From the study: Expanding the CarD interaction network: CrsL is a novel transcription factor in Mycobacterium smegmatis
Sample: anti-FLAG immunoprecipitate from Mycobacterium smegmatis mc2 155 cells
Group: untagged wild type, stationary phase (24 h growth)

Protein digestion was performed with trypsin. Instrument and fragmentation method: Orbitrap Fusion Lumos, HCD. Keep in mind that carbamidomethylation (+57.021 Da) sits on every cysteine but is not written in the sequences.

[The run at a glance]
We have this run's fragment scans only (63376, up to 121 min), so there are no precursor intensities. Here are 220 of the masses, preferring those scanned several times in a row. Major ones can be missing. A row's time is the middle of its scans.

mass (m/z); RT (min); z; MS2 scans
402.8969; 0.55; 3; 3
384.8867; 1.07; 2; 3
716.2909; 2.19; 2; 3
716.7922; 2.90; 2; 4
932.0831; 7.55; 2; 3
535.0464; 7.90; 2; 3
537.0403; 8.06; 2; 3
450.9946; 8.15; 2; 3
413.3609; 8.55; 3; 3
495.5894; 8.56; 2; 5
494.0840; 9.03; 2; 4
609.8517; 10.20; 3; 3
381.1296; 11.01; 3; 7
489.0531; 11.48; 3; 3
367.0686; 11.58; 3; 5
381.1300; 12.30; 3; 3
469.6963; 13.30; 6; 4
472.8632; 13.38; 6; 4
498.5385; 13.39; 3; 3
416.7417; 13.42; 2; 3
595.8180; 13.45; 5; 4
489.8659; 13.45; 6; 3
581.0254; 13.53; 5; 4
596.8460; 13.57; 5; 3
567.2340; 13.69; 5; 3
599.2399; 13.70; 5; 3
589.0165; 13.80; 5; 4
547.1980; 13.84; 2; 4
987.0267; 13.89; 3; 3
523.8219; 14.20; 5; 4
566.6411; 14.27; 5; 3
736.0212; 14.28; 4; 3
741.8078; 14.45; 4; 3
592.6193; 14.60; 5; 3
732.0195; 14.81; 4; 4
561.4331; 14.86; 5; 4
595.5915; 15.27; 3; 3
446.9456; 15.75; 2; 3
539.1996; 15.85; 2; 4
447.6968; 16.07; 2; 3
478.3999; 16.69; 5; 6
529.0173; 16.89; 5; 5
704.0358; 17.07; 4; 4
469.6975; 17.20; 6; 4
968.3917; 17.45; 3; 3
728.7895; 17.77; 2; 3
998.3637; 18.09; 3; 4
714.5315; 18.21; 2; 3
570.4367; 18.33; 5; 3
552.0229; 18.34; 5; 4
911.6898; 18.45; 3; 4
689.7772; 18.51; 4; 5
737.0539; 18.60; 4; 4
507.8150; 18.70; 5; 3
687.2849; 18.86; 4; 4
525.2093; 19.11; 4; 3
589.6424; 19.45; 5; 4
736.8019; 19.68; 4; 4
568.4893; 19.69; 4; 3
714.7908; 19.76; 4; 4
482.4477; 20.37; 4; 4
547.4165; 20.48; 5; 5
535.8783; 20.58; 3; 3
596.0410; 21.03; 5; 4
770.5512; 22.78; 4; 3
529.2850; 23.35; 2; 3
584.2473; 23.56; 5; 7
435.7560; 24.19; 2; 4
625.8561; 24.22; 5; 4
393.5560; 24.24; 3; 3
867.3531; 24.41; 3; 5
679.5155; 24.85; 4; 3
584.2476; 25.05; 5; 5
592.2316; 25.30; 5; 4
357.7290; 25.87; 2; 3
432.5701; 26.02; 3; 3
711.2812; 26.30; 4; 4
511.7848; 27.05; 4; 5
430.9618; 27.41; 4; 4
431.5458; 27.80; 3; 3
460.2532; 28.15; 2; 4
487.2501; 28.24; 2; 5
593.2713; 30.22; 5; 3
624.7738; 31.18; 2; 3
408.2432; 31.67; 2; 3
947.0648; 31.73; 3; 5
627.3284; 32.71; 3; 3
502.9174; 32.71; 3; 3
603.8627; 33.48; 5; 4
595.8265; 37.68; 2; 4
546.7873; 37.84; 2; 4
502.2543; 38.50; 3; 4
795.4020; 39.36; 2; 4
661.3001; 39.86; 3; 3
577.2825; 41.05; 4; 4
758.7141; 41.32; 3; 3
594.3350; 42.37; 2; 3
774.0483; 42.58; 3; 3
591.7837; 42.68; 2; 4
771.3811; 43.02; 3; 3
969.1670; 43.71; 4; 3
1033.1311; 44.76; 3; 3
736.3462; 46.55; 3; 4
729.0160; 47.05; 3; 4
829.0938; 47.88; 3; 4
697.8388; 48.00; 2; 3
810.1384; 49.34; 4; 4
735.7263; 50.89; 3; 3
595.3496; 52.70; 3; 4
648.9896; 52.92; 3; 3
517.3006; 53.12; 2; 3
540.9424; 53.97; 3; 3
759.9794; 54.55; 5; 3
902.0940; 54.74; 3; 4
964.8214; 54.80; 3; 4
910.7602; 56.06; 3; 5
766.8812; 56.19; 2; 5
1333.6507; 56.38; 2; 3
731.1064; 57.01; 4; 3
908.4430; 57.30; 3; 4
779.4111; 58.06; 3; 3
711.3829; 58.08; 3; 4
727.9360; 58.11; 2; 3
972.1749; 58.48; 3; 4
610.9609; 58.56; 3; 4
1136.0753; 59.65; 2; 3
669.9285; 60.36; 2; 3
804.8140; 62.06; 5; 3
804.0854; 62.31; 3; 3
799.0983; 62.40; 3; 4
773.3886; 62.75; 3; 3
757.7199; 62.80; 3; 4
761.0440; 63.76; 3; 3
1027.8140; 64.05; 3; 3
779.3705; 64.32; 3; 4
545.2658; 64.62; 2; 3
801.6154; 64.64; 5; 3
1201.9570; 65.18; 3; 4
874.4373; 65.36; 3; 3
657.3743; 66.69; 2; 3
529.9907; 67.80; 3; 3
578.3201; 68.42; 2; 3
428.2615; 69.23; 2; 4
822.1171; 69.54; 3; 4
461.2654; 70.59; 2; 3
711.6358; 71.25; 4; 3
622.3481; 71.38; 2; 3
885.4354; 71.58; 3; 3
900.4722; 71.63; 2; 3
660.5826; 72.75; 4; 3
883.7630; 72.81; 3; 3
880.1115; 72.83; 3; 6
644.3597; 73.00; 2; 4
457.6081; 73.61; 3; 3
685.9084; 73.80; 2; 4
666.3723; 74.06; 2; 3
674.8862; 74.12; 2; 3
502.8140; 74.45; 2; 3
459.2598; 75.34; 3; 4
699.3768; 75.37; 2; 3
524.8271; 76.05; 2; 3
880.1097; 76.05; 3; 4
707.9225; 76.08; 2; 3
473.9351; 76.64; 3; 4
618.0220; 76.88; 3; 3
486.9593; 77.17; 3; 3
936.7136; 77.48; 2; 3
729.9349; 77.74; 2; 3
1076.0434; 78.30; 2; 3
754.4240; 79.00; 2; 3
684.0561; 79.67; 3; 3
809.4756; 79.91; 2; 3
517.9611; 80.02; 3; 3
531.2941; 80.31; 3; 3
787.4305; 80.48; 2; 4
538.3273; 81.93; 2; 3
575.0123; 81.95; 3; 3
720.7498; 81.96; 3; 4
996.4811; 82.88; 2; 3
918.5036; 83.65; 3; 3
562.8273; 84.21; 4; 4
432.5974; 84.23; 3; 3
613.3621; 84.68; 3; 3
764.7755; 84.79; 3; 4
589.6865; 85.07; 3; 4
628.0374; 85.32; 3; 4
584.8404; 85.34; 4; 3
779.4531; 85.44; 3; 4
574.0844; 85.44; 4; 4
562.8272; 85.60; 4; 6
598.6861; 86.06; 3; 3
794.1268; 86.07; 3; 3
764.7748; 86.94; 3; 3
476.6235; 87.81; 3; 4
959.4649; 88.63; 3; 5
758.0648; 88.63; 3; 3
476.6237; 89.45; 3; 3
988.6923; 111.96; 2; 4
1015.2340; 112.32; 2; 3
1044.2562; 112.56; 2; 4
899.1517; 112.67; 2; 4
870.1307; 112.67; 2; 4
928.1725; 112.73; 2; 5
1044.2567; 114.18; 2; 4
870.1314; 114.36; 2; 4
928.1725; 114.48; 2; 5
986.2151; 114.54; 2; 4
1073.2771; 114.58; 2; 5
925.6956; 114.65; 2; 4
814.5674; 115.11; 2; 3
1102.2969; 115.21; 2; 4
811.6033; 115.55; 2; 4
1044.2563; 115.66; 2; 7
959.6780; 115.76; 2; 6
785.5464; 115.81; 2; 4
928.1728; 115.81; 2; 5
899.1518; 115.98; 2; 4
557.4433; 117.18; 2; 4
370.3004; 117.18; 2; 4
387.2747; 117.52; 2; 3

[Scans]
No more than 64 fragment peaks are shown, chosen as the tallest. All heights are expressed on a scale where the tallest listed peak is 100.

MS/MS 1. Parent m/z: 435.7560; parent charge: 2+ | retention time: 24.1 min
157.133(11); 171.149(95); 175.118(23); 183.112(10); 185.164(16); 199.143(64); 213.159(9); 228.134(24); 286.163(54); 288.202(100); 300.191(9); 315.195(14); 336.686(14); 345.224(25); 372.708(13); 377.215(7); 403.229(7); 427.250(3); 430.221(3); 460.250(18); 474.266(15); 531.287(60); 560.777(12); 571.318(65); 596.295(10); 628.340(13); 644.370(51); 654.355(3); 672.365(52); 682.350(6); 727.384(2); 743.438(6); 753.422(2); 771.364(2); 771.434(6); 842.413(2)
Candidates, best first:
1. VVTPADLR	99%
Protein: LGFP repeat protein (MSMEG_2739, A0QVY4)
Peak labels:
171.15: a2
175.12: y1
199.14: b2
286.16: y5++
288.20: y2
300.19: b3
336.69: y6++
377.22: y7-H2O++
403.23: y3
474.27: y4
571.32: y5
654.36: y6-H2O
672.37: y6
753.42: y7-H2O
771.43: y7

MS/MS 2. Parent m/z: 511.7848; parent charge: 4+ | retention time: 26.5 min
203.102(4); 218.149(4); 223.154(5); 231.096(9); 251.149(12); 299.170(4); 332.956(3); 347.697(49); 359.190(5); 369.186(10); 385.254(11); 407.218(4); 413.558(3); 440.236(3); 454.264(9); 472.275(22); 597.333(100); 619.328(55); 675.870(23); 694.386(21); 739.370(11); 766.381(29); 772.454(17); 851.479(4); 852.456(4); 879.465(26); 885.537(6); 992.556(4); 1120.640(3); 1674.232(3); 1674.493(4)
Candidates, best first:
1. TEKLPAQRPTDLPPDRPI	90%
Protein: Conserved membrane protein (MSMEI_0310, I7G1K3)
Peak labels:
203.10: a2
231.10: b2
299.17: y5++
347.70: y6++
359.19: b3
369.19: int. PDR
385.25: y3
454.26: b4-H2O
472.28: b4
597.33: y5
619.33: b11++
675.87: b12++
694.39: y6

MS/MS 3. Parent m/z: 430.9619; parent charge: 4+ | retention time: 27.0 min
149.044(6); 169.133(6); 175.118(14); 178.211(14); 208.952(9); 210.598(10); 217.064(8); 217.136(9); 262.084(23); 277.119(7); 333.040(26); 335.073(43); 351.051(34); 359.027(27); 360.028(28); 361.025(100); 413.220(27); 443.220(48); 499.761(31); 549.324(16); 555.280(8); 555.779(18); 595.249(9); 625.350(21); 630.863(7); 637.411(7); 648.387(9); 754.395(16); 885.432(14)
Candidates, best first:
1. M[+15.9949]NSVFQIMEGHQKR	99%
Protein: Rmt2 (rmt2, Q2YHI2)
Peak labels:
175.12: y1
262.08: b2
443.22: y7++
499.76: y8++
555.28: y9-NH3++
595.25: b5
625.35: y5
754.40: y6
885.43: y7

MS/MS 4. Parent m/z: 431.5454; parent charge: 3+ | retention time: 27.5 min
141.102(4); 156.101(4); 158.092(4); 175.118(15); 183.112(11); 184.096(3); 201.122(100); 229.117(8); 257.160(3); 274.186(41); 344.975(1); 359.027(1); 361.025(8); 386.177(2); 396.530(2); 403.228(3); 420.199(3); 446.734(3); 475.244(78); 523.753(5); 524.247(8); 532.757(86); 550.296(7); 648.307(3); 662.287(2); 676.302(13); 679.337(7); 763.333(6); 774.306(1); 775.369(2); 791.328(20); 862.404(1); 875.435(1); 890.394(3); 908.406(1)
Candidates, best first:
1. DLDGGREFEVR	99%
Protein: Glycerol-3-phosphate dehydrogenase (MSMEG_6761, A0R730)
Peak labels:
158.09: y1-NH3
175.12: y1
201.12: a2
229.12: b2
257.16: y2-NH3
274.19: y2
386.18: int. DGGR
403.23: y3
446.73: y7++
475.24: y8++
523.75: y9-H2O++
524.25: y9-NH3++
532.76: y9++
550.30: y4
679.34: y5
862.40: a8
875.44: y7-NH3
890.39: b8

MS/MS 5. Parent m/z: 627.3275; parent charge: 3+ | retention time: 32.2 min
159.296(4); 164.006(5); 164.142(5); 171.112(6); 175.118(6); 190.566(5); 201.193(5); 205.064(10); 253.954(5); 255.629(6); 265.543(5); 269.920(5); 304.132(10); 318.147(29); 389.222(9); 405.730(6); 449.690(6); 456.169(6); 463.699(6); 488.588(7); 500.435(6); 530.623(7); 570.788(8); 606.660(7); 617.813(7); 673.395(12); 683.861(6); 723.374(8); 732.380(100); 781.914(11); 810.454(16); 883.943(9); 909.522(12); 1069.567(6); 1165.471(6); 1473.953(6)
Candidates, best first:
1. IGM[+15.9949]VPQDDVVHGQLTVR	99%
Protein: Conserved transmembrane ATP-binding protein ABC transporter (MSMEI_1603, I7G4H0)
Peak labels:
171.11: b2
175.12: y1
205.06: int. GM[+15.9949]
304.13: int. GM[+15.9949]V
318.15: b3
405.73: y7++
456.17: int. PQDD
673.40: y6
723.37: y13-H2O++
732.38: y13++
781.91: y14++
810.45: y7
883.94: y16++
909.52: y8

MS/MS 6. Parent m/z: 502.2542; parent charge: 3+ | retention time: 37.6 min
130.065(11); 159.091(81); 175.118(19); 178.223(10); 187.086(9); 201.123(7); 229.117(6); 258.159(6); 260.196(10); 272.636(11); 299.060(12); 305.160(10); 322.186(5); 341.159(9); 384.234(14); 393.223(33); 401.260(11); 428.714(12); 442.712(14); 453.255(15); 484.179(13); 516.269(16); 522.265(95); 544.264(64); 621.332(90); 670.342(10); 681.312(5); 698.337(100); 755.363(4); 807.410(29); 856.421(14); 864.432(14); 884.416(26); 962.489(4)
Candidates, best first:
1. RINCPGWVEAFR	99%
Protein: Short-chain dehydrogenase/reductase SDR (MSMEI_4090, I7FPA9)
Peak labels:
159.09: immonium W
175.12: y1
201.12: int. VE-CO
229.12: int. VE
272.64: b4++
305.16: y2-NH3
322.19: y2
341.16: b6-NH3++
384.23: b3
393.22: y3
442.71: b7++
516.27: a4
522.27: y4
544.26: b4
621.33: y5
670.34: a6
681.31: b6-NH3
698.34: b6
807.41: y6
856.42: a7
864.43: y7
884.42: b7

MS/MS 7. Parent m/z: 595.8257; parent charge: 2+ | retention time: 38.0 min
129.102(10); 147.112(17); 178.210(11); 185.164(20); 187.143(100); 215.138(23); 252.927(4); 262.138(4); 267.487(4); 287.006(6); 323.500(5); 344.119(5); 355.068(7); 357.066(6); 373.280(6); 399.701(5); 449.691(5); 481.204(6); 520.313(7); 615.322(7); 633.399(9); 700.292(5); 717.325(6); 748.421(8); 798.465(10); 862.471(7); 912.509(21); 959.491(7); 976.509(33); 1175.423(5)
Candidates, best first:
1. TLNNDIM[+15.9949]LIK	99%
Protein: Serine protease 1 (PRSS1, P00760, Bos taurus), a common contaminant
Peak labels:
129.10: y1-H2O
147.11: y1
187.14: a2
215.14: b2
344.12: int. NND
373.28: y3
520.31: y4
633.40: y5
748.42: y6
798.47: y7-CH4SO
862.47: y7
912.51: y8-CH4SO
959.49: y8-NH3
976.51: y8

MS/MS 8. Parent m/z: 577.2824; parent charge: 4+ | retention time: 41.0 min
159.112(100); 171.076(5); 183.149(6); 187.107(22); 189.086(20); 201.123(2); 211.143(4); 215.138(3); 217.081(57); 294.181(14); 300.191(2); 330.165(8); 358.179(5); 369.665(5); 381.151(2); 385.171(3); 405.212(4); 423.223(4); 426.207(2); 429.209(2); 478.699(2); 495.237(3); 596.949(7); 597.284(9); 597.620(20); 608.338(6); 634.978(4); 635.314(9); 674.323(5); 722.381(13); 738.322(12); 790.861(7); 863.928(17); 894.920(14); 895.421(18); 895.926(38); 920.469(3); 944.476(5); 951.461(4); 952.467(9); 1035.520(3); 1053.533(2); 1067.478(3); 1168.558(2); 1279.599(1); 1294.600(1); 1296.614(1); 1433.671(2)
Candidates, best first:
1. SVSELPIM[+15.9949]HQDW[+31.9898]LNGKEFK	85%
Peak labels:
159.11: a2
183.15: int. LP-CO
187.11: b2
189.09: int. SE-CO
211.14: int. LP
217.08: int. SE
294.18: y2
330.17: int. SEL
358.18: int. PIM[+15.9949]
381.15: int. HQD
385.17: b4-H2O
405.21: y3-H2O
423.22: y3
429.21: int. NGKE
495.24: int. PIM[+15.9949]H
597.62: y14+++
608.34: y5
635.31: y15+++
722.38: y6
738.32: int. PIM[+15.9949]HQD
790.86: y12++
863.93: y14-CH4SO++
895.93: y14++
920.47: y15-CH4SO++
952.47: y15++
1035.52: y8-H2O
1053.53: y8
1168.56: y9
1279.60: y10-NH3
1296.61: y10
1433.67: y11

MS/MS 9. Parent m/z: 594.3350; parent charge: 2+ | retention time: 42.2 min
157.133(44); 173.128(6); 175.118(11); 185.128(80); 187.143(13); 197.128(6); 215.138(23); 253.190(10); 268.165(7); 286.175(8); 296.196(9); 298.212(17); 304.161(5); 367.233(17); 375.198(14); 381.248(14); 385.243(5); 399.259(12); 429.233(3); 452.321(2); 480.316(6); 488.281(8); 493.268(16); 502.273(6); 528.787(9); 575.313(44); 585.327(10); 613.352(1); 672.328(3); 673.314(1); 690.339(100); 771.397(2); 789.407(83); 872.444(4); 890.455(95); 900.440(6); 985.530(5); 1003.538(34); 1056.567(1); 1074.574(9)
Candidates, best first:
1. LALTVDSLAER	99%
Protein: DUF3618 domain-containing protein (MSMEI_4632, I7GCU5)
Peak labels:
157.13: a2
175.12: y1
185.13: b2
187.14: int. LT-CO
197.13: int. LT-H2O
215.14: int. LT
268.17: int. ALT-H2O
286.18: int. ALT
298.21: b3
304.16: y2
375.20: y3
381.25: b4-H2O
385.24: int. ALTV
399.26: b4
429.23: int. LTVD
480.32: b5-H2O
488.28: y4
493.27: y9-H2O++
502.27: y9++
528.79: y10-H2O++
575.31: y5
585.33: precursor-H2O++
613.35: b6
672.33: y6-H2O
673.31: y6-NH3
690.34: y6
771.40: y7-H2O
789.41: y7
872.44: y8-H2O
890.46: y8
985.53: y9-H2O
1003.54: y9
1056.57: y10-H2O
1074.57: y10

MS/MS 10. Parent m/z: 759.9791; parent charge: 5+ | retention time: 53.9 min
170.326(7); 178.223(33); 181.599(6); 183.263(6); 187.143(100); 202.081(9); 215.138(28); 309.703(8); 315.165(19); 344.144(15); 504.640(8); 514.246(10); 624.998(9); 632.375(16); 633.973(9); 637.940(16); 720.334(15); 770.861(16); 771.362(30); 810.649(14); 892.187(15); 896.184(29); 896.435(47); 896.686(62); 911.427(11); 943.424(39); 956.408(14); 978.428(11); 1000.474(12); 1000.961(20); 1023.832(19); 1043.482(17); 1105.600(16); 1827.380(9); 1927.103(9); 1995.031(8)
Candidates, best first:
1. TIDDLVAAWKADPSKVSIGGGSSPGGPDHLFPM[+15.9949]ETAR	60%
Protein: Secreted protein (MSMEG_4210, A0QZZ9), if the peptide is right
Peak labels:
187.14: a2
202.08: int. GGS
215.14: b2
315.17: int. KAD
344.14: int. IDD
514.25: y14+++
720.33: y6
770.86: y14++
771.36: y14++ M+1
911.43: y19-CH4SO++
943.42: y19++
1043.48: y21++

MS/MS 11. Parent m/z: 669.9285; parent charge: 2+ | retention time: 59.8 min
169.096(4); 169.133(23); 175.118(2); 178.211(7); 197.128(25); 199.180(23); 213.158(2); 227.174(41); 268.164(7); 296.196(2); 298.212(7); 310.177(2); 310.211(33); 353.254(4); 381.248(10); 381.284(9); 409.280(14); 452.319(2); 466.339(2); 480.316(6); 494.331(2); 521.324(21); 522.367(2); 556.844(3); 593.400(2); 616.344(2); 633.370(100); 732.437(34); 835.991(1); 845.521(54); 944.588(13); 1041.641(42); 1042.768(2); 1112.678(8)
Candidates, best first:
1. LLAPVLVPVVYR	99%
Protein: Uncharacterized protein (MSMEG_6434, A0R659)
Peak labels:
169.10: int. AP
169.13: int. PV-CO
175.12: y1
197.13: int. PV
199.18: a2
213.16: int. VL
227.17: b2
268.16: int. APV
296.20: int. VPV
298.21: b3
310.21: int. PVL
381.25: int. LAPV
409.28: int. PVLV
466.34: a5
494.33: b5
521.32: y9++
556.84: y10++
616.34: y5-NH3
633.37: y5
732.44: y6
845.52: y7
944.59: y8
1041.64: y9
1112.68: y10

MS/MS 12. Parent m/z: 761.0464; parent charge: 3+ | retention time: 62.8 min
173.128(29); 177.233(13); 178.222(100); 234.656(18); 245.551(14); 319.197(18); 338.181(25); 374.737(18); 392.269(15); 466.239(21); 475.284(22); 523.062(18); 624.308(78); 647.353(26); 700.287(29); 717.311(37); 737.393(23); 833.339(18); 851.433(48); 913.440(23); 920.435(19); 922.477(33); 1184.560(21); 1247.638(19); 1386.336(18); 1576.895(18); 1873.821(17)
Candidates, best first:
1. SLGNSSGNPVLADFANLSAQYR	90%
Protein: Uncharacterized protein (MSMEG_2820, A0QW60)
Peak labels:
173.13: a2
338.18: y2
466.24: y3
624.31: y5
700.29: b8-NH3
717.31: b8
737.39: y6
851.43: y7
913.44: b10
922.48: y8
1184.56: y10

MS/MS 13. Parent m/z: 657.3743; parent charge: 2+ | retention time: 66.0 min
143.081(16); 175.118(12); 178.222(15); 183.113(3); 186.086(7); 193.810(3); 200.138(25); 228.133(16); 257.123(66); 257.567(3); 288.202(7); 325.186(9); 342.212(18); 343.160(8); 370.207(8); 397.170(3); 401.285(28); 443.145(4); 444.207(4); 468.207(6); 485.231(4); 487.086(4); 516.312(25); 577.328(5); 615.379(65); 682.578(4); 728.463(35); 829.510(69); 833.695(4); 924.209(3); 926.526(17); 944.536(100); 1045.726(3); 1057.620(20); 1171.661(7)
Candidates, best first:
1. AANLDTIVDLLR	99%
Protein: Nitrilase/cyanide hydratase and apolipoprotein N-acyltransferase (MSMEG_3347, A0QXL6)
Peak labels:
143.08: b2
175.12: y1
186.09: int. AN
200.14: int. NL-CO
228.13: int. NL
257.12: b3
288.20: y2
342.21: a4
343.16: int. NLD
370.21: b4
401.29: y3
444.21: int. NLDT
468.21: b5-NH3
485.23: b5
516.31: y4
577.33: y10-H2O++
615.38: y5
728.46: y6
829.51: y7
926.53: y8-H2O
944.54: y8
1057.62: y9
1171.66: y10

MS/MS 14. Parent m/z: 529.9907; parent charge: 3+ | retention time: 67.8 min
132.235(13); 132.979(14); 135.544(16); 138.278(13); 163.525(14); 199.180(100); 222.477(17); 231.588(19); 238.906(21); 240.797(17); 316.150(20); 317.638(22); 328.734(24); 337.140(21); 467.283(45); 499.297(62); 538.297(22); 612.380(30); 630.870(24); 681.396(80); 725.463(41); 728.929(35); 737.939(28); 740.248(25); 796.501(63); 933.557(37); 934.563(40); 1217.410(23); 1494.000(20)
Candidates, best first:
1. LLTDVLHAILPQVR	99%
Protein: FAD dependent oxidoreductase (MSMEI_6299, I7FN36)
Peak labels:
199.18: a2
316.15: int. TDV
467.28: y8++
499.30: y4
612.38: y5
630.87: y11++
681.40: y12++
725.46: y6
728.93: y13-H2O++
737.94: y13++
796.50: y7
933.56: y8
934.56: y8 M+1

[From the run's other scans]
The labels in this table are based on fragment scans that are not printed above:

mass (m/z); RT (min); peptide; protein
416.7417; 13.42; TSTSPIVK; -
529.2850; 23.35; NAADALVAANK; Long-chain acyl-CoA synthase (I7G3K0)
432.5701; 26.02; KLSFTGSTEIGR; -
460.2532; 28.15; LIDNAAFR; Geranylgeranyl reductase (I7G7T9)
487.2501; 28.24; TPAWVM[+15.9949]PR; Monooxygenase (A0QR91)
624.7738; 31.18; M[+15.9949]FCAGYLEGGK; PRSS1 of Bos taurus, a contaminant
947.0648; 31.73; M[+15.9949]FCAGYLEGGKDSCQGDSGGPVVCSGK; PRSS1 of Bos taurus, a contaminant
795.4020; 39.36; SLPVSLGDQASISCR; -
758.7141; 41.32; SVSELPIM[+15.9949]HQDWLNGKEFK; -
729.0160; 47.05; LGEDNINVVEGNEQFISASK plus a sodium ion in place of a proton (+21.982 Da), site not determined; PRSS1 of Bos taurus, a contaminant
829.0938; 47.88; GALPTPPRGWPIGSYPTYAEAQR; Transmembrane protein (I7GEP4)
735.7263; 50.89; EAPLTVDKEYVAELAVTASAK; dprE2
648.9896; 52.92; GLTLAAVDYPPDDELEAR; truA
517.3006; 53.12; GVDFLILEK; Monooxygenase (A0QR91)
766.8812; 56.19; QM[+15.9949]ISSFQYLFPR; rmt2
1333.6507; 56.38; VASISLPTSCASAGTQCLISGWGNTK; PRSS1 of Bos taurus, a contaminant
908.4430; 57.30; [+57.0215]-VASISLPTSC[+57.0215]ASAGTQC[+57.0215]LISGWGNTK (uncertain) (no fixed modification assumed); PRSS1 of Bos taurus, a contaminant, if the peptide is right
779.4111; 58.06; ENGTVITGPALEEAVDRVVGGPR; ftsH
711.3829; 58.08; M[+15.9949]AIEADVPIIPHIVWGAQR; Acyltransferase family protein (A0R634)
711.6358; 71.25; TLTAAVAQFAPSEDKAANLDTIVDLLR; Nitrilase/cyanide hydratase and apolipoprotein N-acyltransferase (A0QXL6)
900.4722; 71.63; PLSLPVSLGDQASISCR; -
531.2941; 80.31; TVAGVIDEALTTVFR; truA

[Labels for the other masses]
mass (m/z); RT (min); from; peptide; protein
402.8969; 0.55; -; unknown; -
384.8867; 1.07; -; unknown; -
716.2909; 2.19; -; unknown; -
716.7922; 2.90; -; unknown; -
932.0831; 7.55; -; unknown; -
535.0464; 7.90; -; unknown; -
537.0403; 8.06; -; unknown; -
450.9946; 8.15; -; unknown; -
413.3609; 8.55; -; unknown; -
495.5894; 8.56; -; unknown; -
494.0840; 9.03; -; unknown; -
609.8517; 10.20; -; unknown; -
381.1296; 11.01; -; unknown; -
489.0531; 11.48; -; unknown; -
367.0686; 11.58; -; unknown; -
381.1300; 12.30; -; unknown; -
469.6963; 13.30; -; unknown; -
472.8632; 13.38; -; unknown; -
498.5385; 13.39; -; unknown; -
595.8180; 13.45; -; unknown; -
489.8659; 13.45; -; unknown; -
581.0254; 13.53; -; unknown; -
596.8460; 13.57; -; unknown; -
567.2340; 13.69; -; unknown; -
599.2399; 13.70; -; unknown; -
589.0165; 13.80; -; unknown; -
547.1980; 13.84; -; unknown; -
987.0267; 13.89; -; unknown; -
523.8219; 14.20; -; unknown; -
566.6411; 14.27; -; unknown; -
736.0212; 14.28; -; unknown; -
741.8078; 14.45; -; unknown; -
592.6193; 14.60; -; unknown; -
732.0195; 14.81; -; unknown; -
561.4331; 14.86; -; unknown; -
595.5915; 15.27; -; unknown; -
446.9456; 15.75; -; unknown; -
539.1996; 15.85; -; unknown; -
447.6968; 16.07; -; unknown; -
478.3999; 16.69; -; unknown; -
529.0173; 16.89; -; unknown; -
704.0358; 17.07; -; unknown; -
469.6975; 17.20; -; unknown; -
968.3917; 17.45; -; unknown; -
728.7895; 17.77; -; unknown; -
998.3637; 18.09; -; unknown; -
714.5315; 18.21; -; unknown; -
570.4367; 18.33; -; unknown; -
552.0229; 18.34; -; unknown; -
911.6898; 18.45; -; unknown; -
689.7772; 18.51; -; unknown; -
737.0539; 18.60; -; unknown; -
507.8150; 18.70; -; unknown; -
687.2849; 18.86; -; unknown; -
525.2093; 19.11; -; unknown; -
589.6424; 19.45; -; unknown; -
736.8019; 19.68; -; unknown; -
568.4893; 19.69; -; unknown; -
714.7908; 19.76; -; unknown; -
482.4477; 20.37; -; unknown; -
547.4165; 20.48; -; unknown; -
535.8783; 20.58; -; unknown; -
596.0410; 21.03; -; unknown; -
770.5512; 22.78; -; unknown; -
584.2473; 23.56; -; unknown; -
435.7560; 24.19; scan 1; VVTPADLR; LGFP repeat protein (A0QVY4)
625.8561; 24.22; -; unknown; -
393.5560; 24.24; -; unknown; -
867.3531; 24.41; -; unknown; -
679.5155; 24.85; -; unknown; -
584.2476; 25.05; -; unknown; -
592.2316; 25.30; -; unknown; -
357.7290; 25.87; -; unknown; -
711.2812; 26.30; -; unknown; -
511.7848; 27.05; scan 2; TEKLPAQRPTDLPPDRPI; Conserved membrane protein (I7G1K3)
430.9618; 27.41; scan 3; M[+15.9949]NSVFQIMEGHQKR; rmt2
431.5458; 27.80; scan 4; DLDGGREFEVR; Glycerol-3-phosphate dehydrogenase (A0R730)
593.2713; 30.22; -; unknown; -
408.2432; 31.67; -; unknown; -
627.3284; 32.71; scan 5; IGM[+15.9949]VPQDDVVHGQLTVR; Conserved transmembrane ATP-binding protein ABC transporter (I7G4H0)
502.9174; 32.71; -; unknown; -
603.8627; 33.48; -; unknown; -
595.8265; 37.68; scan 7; TLNNDIM[+15.9949]LIK; PRSS1 of Bos taurus, a contaminant
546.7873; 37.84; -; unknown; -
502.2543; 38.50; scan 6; RINCPGWVEAFR; Short-chain dehydrogenase/reductase SDR (I7FPA9)
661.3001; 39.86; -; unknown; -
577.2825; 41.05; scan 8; SVSELPIM[+15.9949]HQDW[+31.9898]LNGKEFK; -
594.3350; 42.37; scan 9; LALTVDSLAER; DUF3618 domain-containing protein (I7GCU5)
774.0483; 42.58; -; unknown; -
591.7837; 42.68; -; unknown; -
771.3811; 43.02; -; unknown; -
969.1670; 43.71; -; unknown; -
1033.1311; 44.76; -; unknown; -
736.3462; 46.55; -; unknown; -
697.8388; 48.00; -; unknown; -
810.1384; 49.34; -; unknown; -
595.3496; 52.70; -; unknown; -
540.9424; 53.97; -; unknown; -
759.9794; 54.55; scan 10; TIDDLVAAWKADPSKVSIGGGSSPGGPDHLFPM[+15.9949]ETAR (uncertain); Secreted protein (A0QZZ9), if the peptide is right
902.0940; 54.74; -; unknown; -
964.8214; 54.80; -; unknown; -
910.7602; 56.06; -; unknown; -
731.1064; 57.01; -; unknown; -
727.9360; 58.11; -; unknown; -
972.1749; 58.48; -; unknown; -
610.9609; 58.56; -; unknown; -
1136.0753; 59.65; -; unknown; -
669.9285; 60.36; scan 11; LLAPVLVPVVYR; Uncharacterized protein (A0R659)
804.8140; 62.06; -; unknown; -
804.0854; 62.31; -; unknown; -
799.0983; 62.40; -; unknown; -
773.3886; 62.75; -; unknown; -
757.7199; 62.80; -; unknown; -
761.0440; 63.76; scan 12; SLGNSSGNPVLADFANLSAQYR; Uncharacterized protein (A0QW60)
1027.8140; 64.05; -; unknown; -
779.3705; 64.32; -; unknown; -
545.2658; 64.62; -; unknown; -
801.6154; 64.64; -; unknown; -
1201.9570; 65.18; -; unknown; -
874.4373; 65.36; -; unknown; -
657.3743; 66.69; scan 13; AANLDTIVDLLR; Nitrilase/cyanide hydratase and apolipoprotein N-acyltransferase (A0QXL6)
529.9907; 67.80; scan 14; LLTDVLHAILPQVR; FAD dependent oxidoreductase (I7FN36)
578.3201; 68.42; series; probably a PEG-type polymer or detergent, one of a series 44.026 Da apart in neutral mass; -
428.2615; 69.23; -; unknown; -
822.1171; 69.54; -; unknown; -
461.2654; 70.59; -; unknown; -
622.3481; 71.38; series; probably a PEG-type polymer or detergent, one of a series 44.026 Da apart in neutral mass; -
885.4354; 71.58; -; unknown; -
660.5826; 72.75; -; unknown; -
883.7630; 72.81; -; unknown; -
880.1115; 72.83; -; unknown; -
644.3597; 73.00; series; probably a PEG-type polymer or detergent, one of a series 44.026 Da apart in neutral mass; -
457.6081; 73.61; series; probably a PEG-type polymer or detergent, one of a series 44.026 Da apart in neutral mass; -
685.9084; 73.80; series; probably a PEG-type polymer or detergent, one of a series 44.026 Da apart in neutral mass; -
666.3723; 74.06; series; probably a PEG-type polymer or detergent, one of a series 44.026 Da apart in neutral mass; -
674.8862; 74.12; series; probably a PEG-type polymer or detergent, one of a series 44.026 Da apart in neutral mass; -
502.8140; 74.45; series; probably a PEG-type polymer or detergent, one of a series 44.026 Da apart in neutral mass; -
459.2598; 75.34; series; probably a PEG-type polymer or detergent, one of a series 44.026 Da apart in neutral mass; -
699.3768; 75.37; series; probably a PEG-type polymer or detergent, one of a series 44.026 Da apart in neutral mass; -
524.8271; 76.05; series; probably a PEG-type polymer or detergent, one of a series 44.026 Da apart in neutral mass; -
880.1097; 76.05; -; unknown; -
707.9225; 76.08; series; probably a PEG-type polymer or detergent, one of a series 44.026 Da apart in neutral mass; -
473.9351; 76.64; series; probably a PEG-type polymer or detergent, one of a series 44.026 Da apart in neutral mass; -
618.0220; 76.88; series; probably a PEG-type polymer or detergent, one of a series 44.026 Da apart in neutral mass; -
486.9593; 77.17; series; probably a PEG-type polymer or detergent, one of a series 44.026 Da apart in neutral mass; -
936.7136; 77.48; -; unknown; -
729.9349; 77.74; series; probably a PEG-type polymer or detergent, one of a series 44.026 Da apart in neutral mass; -
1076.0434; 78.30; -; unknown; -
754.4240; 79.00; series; probably a PEG-type polymer or detergent, one of a series 44.026 Da apart in neutral mass; -
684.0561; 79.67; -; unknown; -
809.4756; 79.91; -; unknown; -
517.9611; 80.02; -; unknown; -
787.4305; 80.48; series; probably a PEG-type polymer or detergent, one of a series 44.026 Da apart in neutral mass; -
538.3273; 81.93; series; probably a PEG-type polymer or detergent, one of a series 44.026 Da apart in neutral mass; -
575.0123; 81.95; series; probably a PEG-type polymer or detergent, one of a series 44.026 Da apart in neutral mass; -
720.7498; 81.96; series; probably a PEG-type polymer or detergent, one of a series 44.026 Da apart in neutral mass; -
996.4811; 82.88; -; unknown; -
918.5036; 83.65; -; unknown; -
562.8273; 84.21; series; probably a PEG-type polymer or detergent, one of a series 44.026 Da apart in neutral mass; -
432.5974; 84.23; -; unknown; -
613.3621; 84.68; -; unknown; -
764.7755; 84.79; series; probably a PEG-type polymer or detergent, one of a series 44.026 Da apart in neutral mass; -
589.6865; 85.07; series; probably a PEG-type polymer or detergent, one of a series 44.026 Da apart in neutral mass; -
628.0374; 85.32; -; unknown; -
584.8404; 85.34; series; probably a PEG-type polymer or detergent, one of a series 44.026 Da apart in neutral mass; -
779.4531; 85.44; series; probably a PEG-type polymer or detergent, one of a series 44.026 Da apart in neutral mass; -
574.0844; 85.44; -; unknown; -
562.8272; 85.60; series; probably a PEG-type polymer or detergent, one of a series 44.026 Da apart in neutral mass; -
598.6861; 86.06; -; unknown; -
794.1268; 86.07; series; probably a PEG-type polymer or detergent, one of a series 44.026 Da apart in neutral mass; -
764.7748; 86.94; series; probably a PEG-type polymer or detergent, one of a series 44.026 Da apart in neutral mass; -
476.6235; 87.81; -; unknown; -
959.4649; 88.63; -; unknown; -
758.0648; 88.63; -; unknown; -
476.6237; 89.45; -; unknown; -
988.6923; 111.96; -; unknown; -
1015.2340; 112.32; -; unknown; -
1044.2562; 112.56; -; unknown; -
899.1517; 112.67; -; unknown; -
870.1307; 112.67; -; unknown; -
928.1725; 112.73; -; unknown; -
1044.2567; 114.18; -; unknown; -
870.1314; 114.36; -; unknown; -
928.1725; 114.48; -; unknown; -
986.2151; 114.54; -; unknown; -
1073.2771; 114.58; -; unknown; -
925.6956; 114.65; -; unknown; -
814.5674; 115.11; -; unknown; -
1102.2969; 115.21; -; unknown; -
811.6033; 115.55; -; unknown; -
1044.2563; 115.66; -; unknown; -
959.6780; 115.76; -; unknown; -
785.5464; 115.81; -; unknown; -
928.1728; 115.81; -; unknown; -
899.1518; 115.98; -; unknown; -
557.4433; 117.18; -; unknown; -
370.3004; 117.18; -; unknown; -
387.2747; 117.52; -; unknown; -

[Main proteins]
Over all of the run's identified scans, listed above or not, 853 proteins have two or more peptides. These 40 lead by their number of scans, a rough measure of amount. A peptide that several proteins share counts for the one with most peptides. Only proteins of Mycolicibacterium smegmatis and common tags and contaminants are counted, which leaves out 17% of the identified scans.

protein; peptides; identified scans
Serine protease 1 (PRSS1, P00760, Bos taurus), a common contaminant; 85; 514
Pyruvate dehydrogenase E1 component (aceE, A0R0B0); 55; 99
Nitrilase/cyanide hydratase and apolipoprotein N-acyltransferase (MSMEG_3347, A0QXL6); 34; 97
LGFP repeat protein (MSMEG_2739, A0QVY4); 52; 91
Geranylgeranyl reductase (MSMEI_0998, I7G7T9); 35; 89
Monooxygenase (MSMEG_1030, A0QR91); 43; 73
Keratin, type II cytoskeletal 1 (KRT1, P04264, Homo sapiens), a common contaminant; 47; 71
Glycerol-3-phosphate dehydrogenase (MSMEG_6761, A0R730); 43; 69
ATP synthase subunit beta (atpD, A0R200); 29; 60
Glycerol kinase (glpK, I7FVN6); 33; 56
Keratin, type I cytoskeletal 9 (KRT9, P35527, Homo sapiens), a common contaminant; 29; 56
Rmt2 (rmt2, Q2YHI2); 14; 56
tRNA pseudouridine synthase A (truA, I7FGI9); 21; 54
Fatty acid synthase (MSMEI_4637, I7GCU8); 51; 53
ATP synthase subunit alpha (atpA, A0R202); 33; 53
Galactofuranosyltransferase GlfT2 (glfT2, A0R628); 35; 52
ATP-dependent zinc metalloprotease FtsH (ftsH, I7GG40); 39; 51
Secreted protein (MSMEG_4210, A0QZZ9); 19; 51
DNA-directed RNA polymerase subunit beta' (rpoC, A0QS66); 48; 49
UPF0182 protein MSMEG_1959/MSMEI_1915 (MSMEG_1959, A0QTT7); 35; 48
Succinate dehydrogenase flavoprotein subunit (sdhA, I7FYK4); 32; 48
Extracellular solute-binding protein, family protein 5, putative (MSMEG_0643, A0QQ65); 29; 48
FAD dependent oxidoreductase (MSMEI_6299, I7FN36); 37; 47
Hexapeptide transferase family protein (MSMEI_1024, I7FB24); 24; 46
Conserved transmembrane ATP-binding protein ABC transporter (MSMEI_1603, I7G4H0); 32; 45
Cytochrome bc1 complex Rieske iron-sulfur subunit (qcrA, I7GD61); 26; 44
Transcriptional regulator, CdaR, putative (MSMEG_4006, A0QZF4); 28; 39
Polyketide synthase (pks, Q3L885); 36; 38
Iron-sulfur-binding reductase (MSMEI_0673, I7FE09); 28; 38
Glycerol-3-phosphate dehydrogenase (MSMEG_1736, A0QT70); 24; 37
Beta-ketoadipyl CoA thiolase (MSMEG_5273, A0R2Y1); 24; 37
Propane 2-monooxygenase, hydroxylase component large subunit (mimA, A0QTU8); 30; 36
Keratin, type I cytoskeletal 10 (KRT10, P13645, Homo sapiens), a common contaminant; 26; 36
Short-chain dehydrogenase/reductase SDR (MSMEI_4090, I7FPA9); 21; 36
35 kDa protein (MSMEG_2695, A0QVU2); 21; 36
Hydrogenase-2, large subunit (hybC, A0QUM7); 26; 35
Elongation factor Tu (tuf, A0QS98); 23; 35
Riboflavin biosynthesis protein RibBA (ribAB, I7GAE8); 23; 35
Oxidoreductase (MSMEG_3663, A0QYH8); 27; 34
Acyltransferase plsB1 (MSMEI_4586, I7FQL6); 31; 33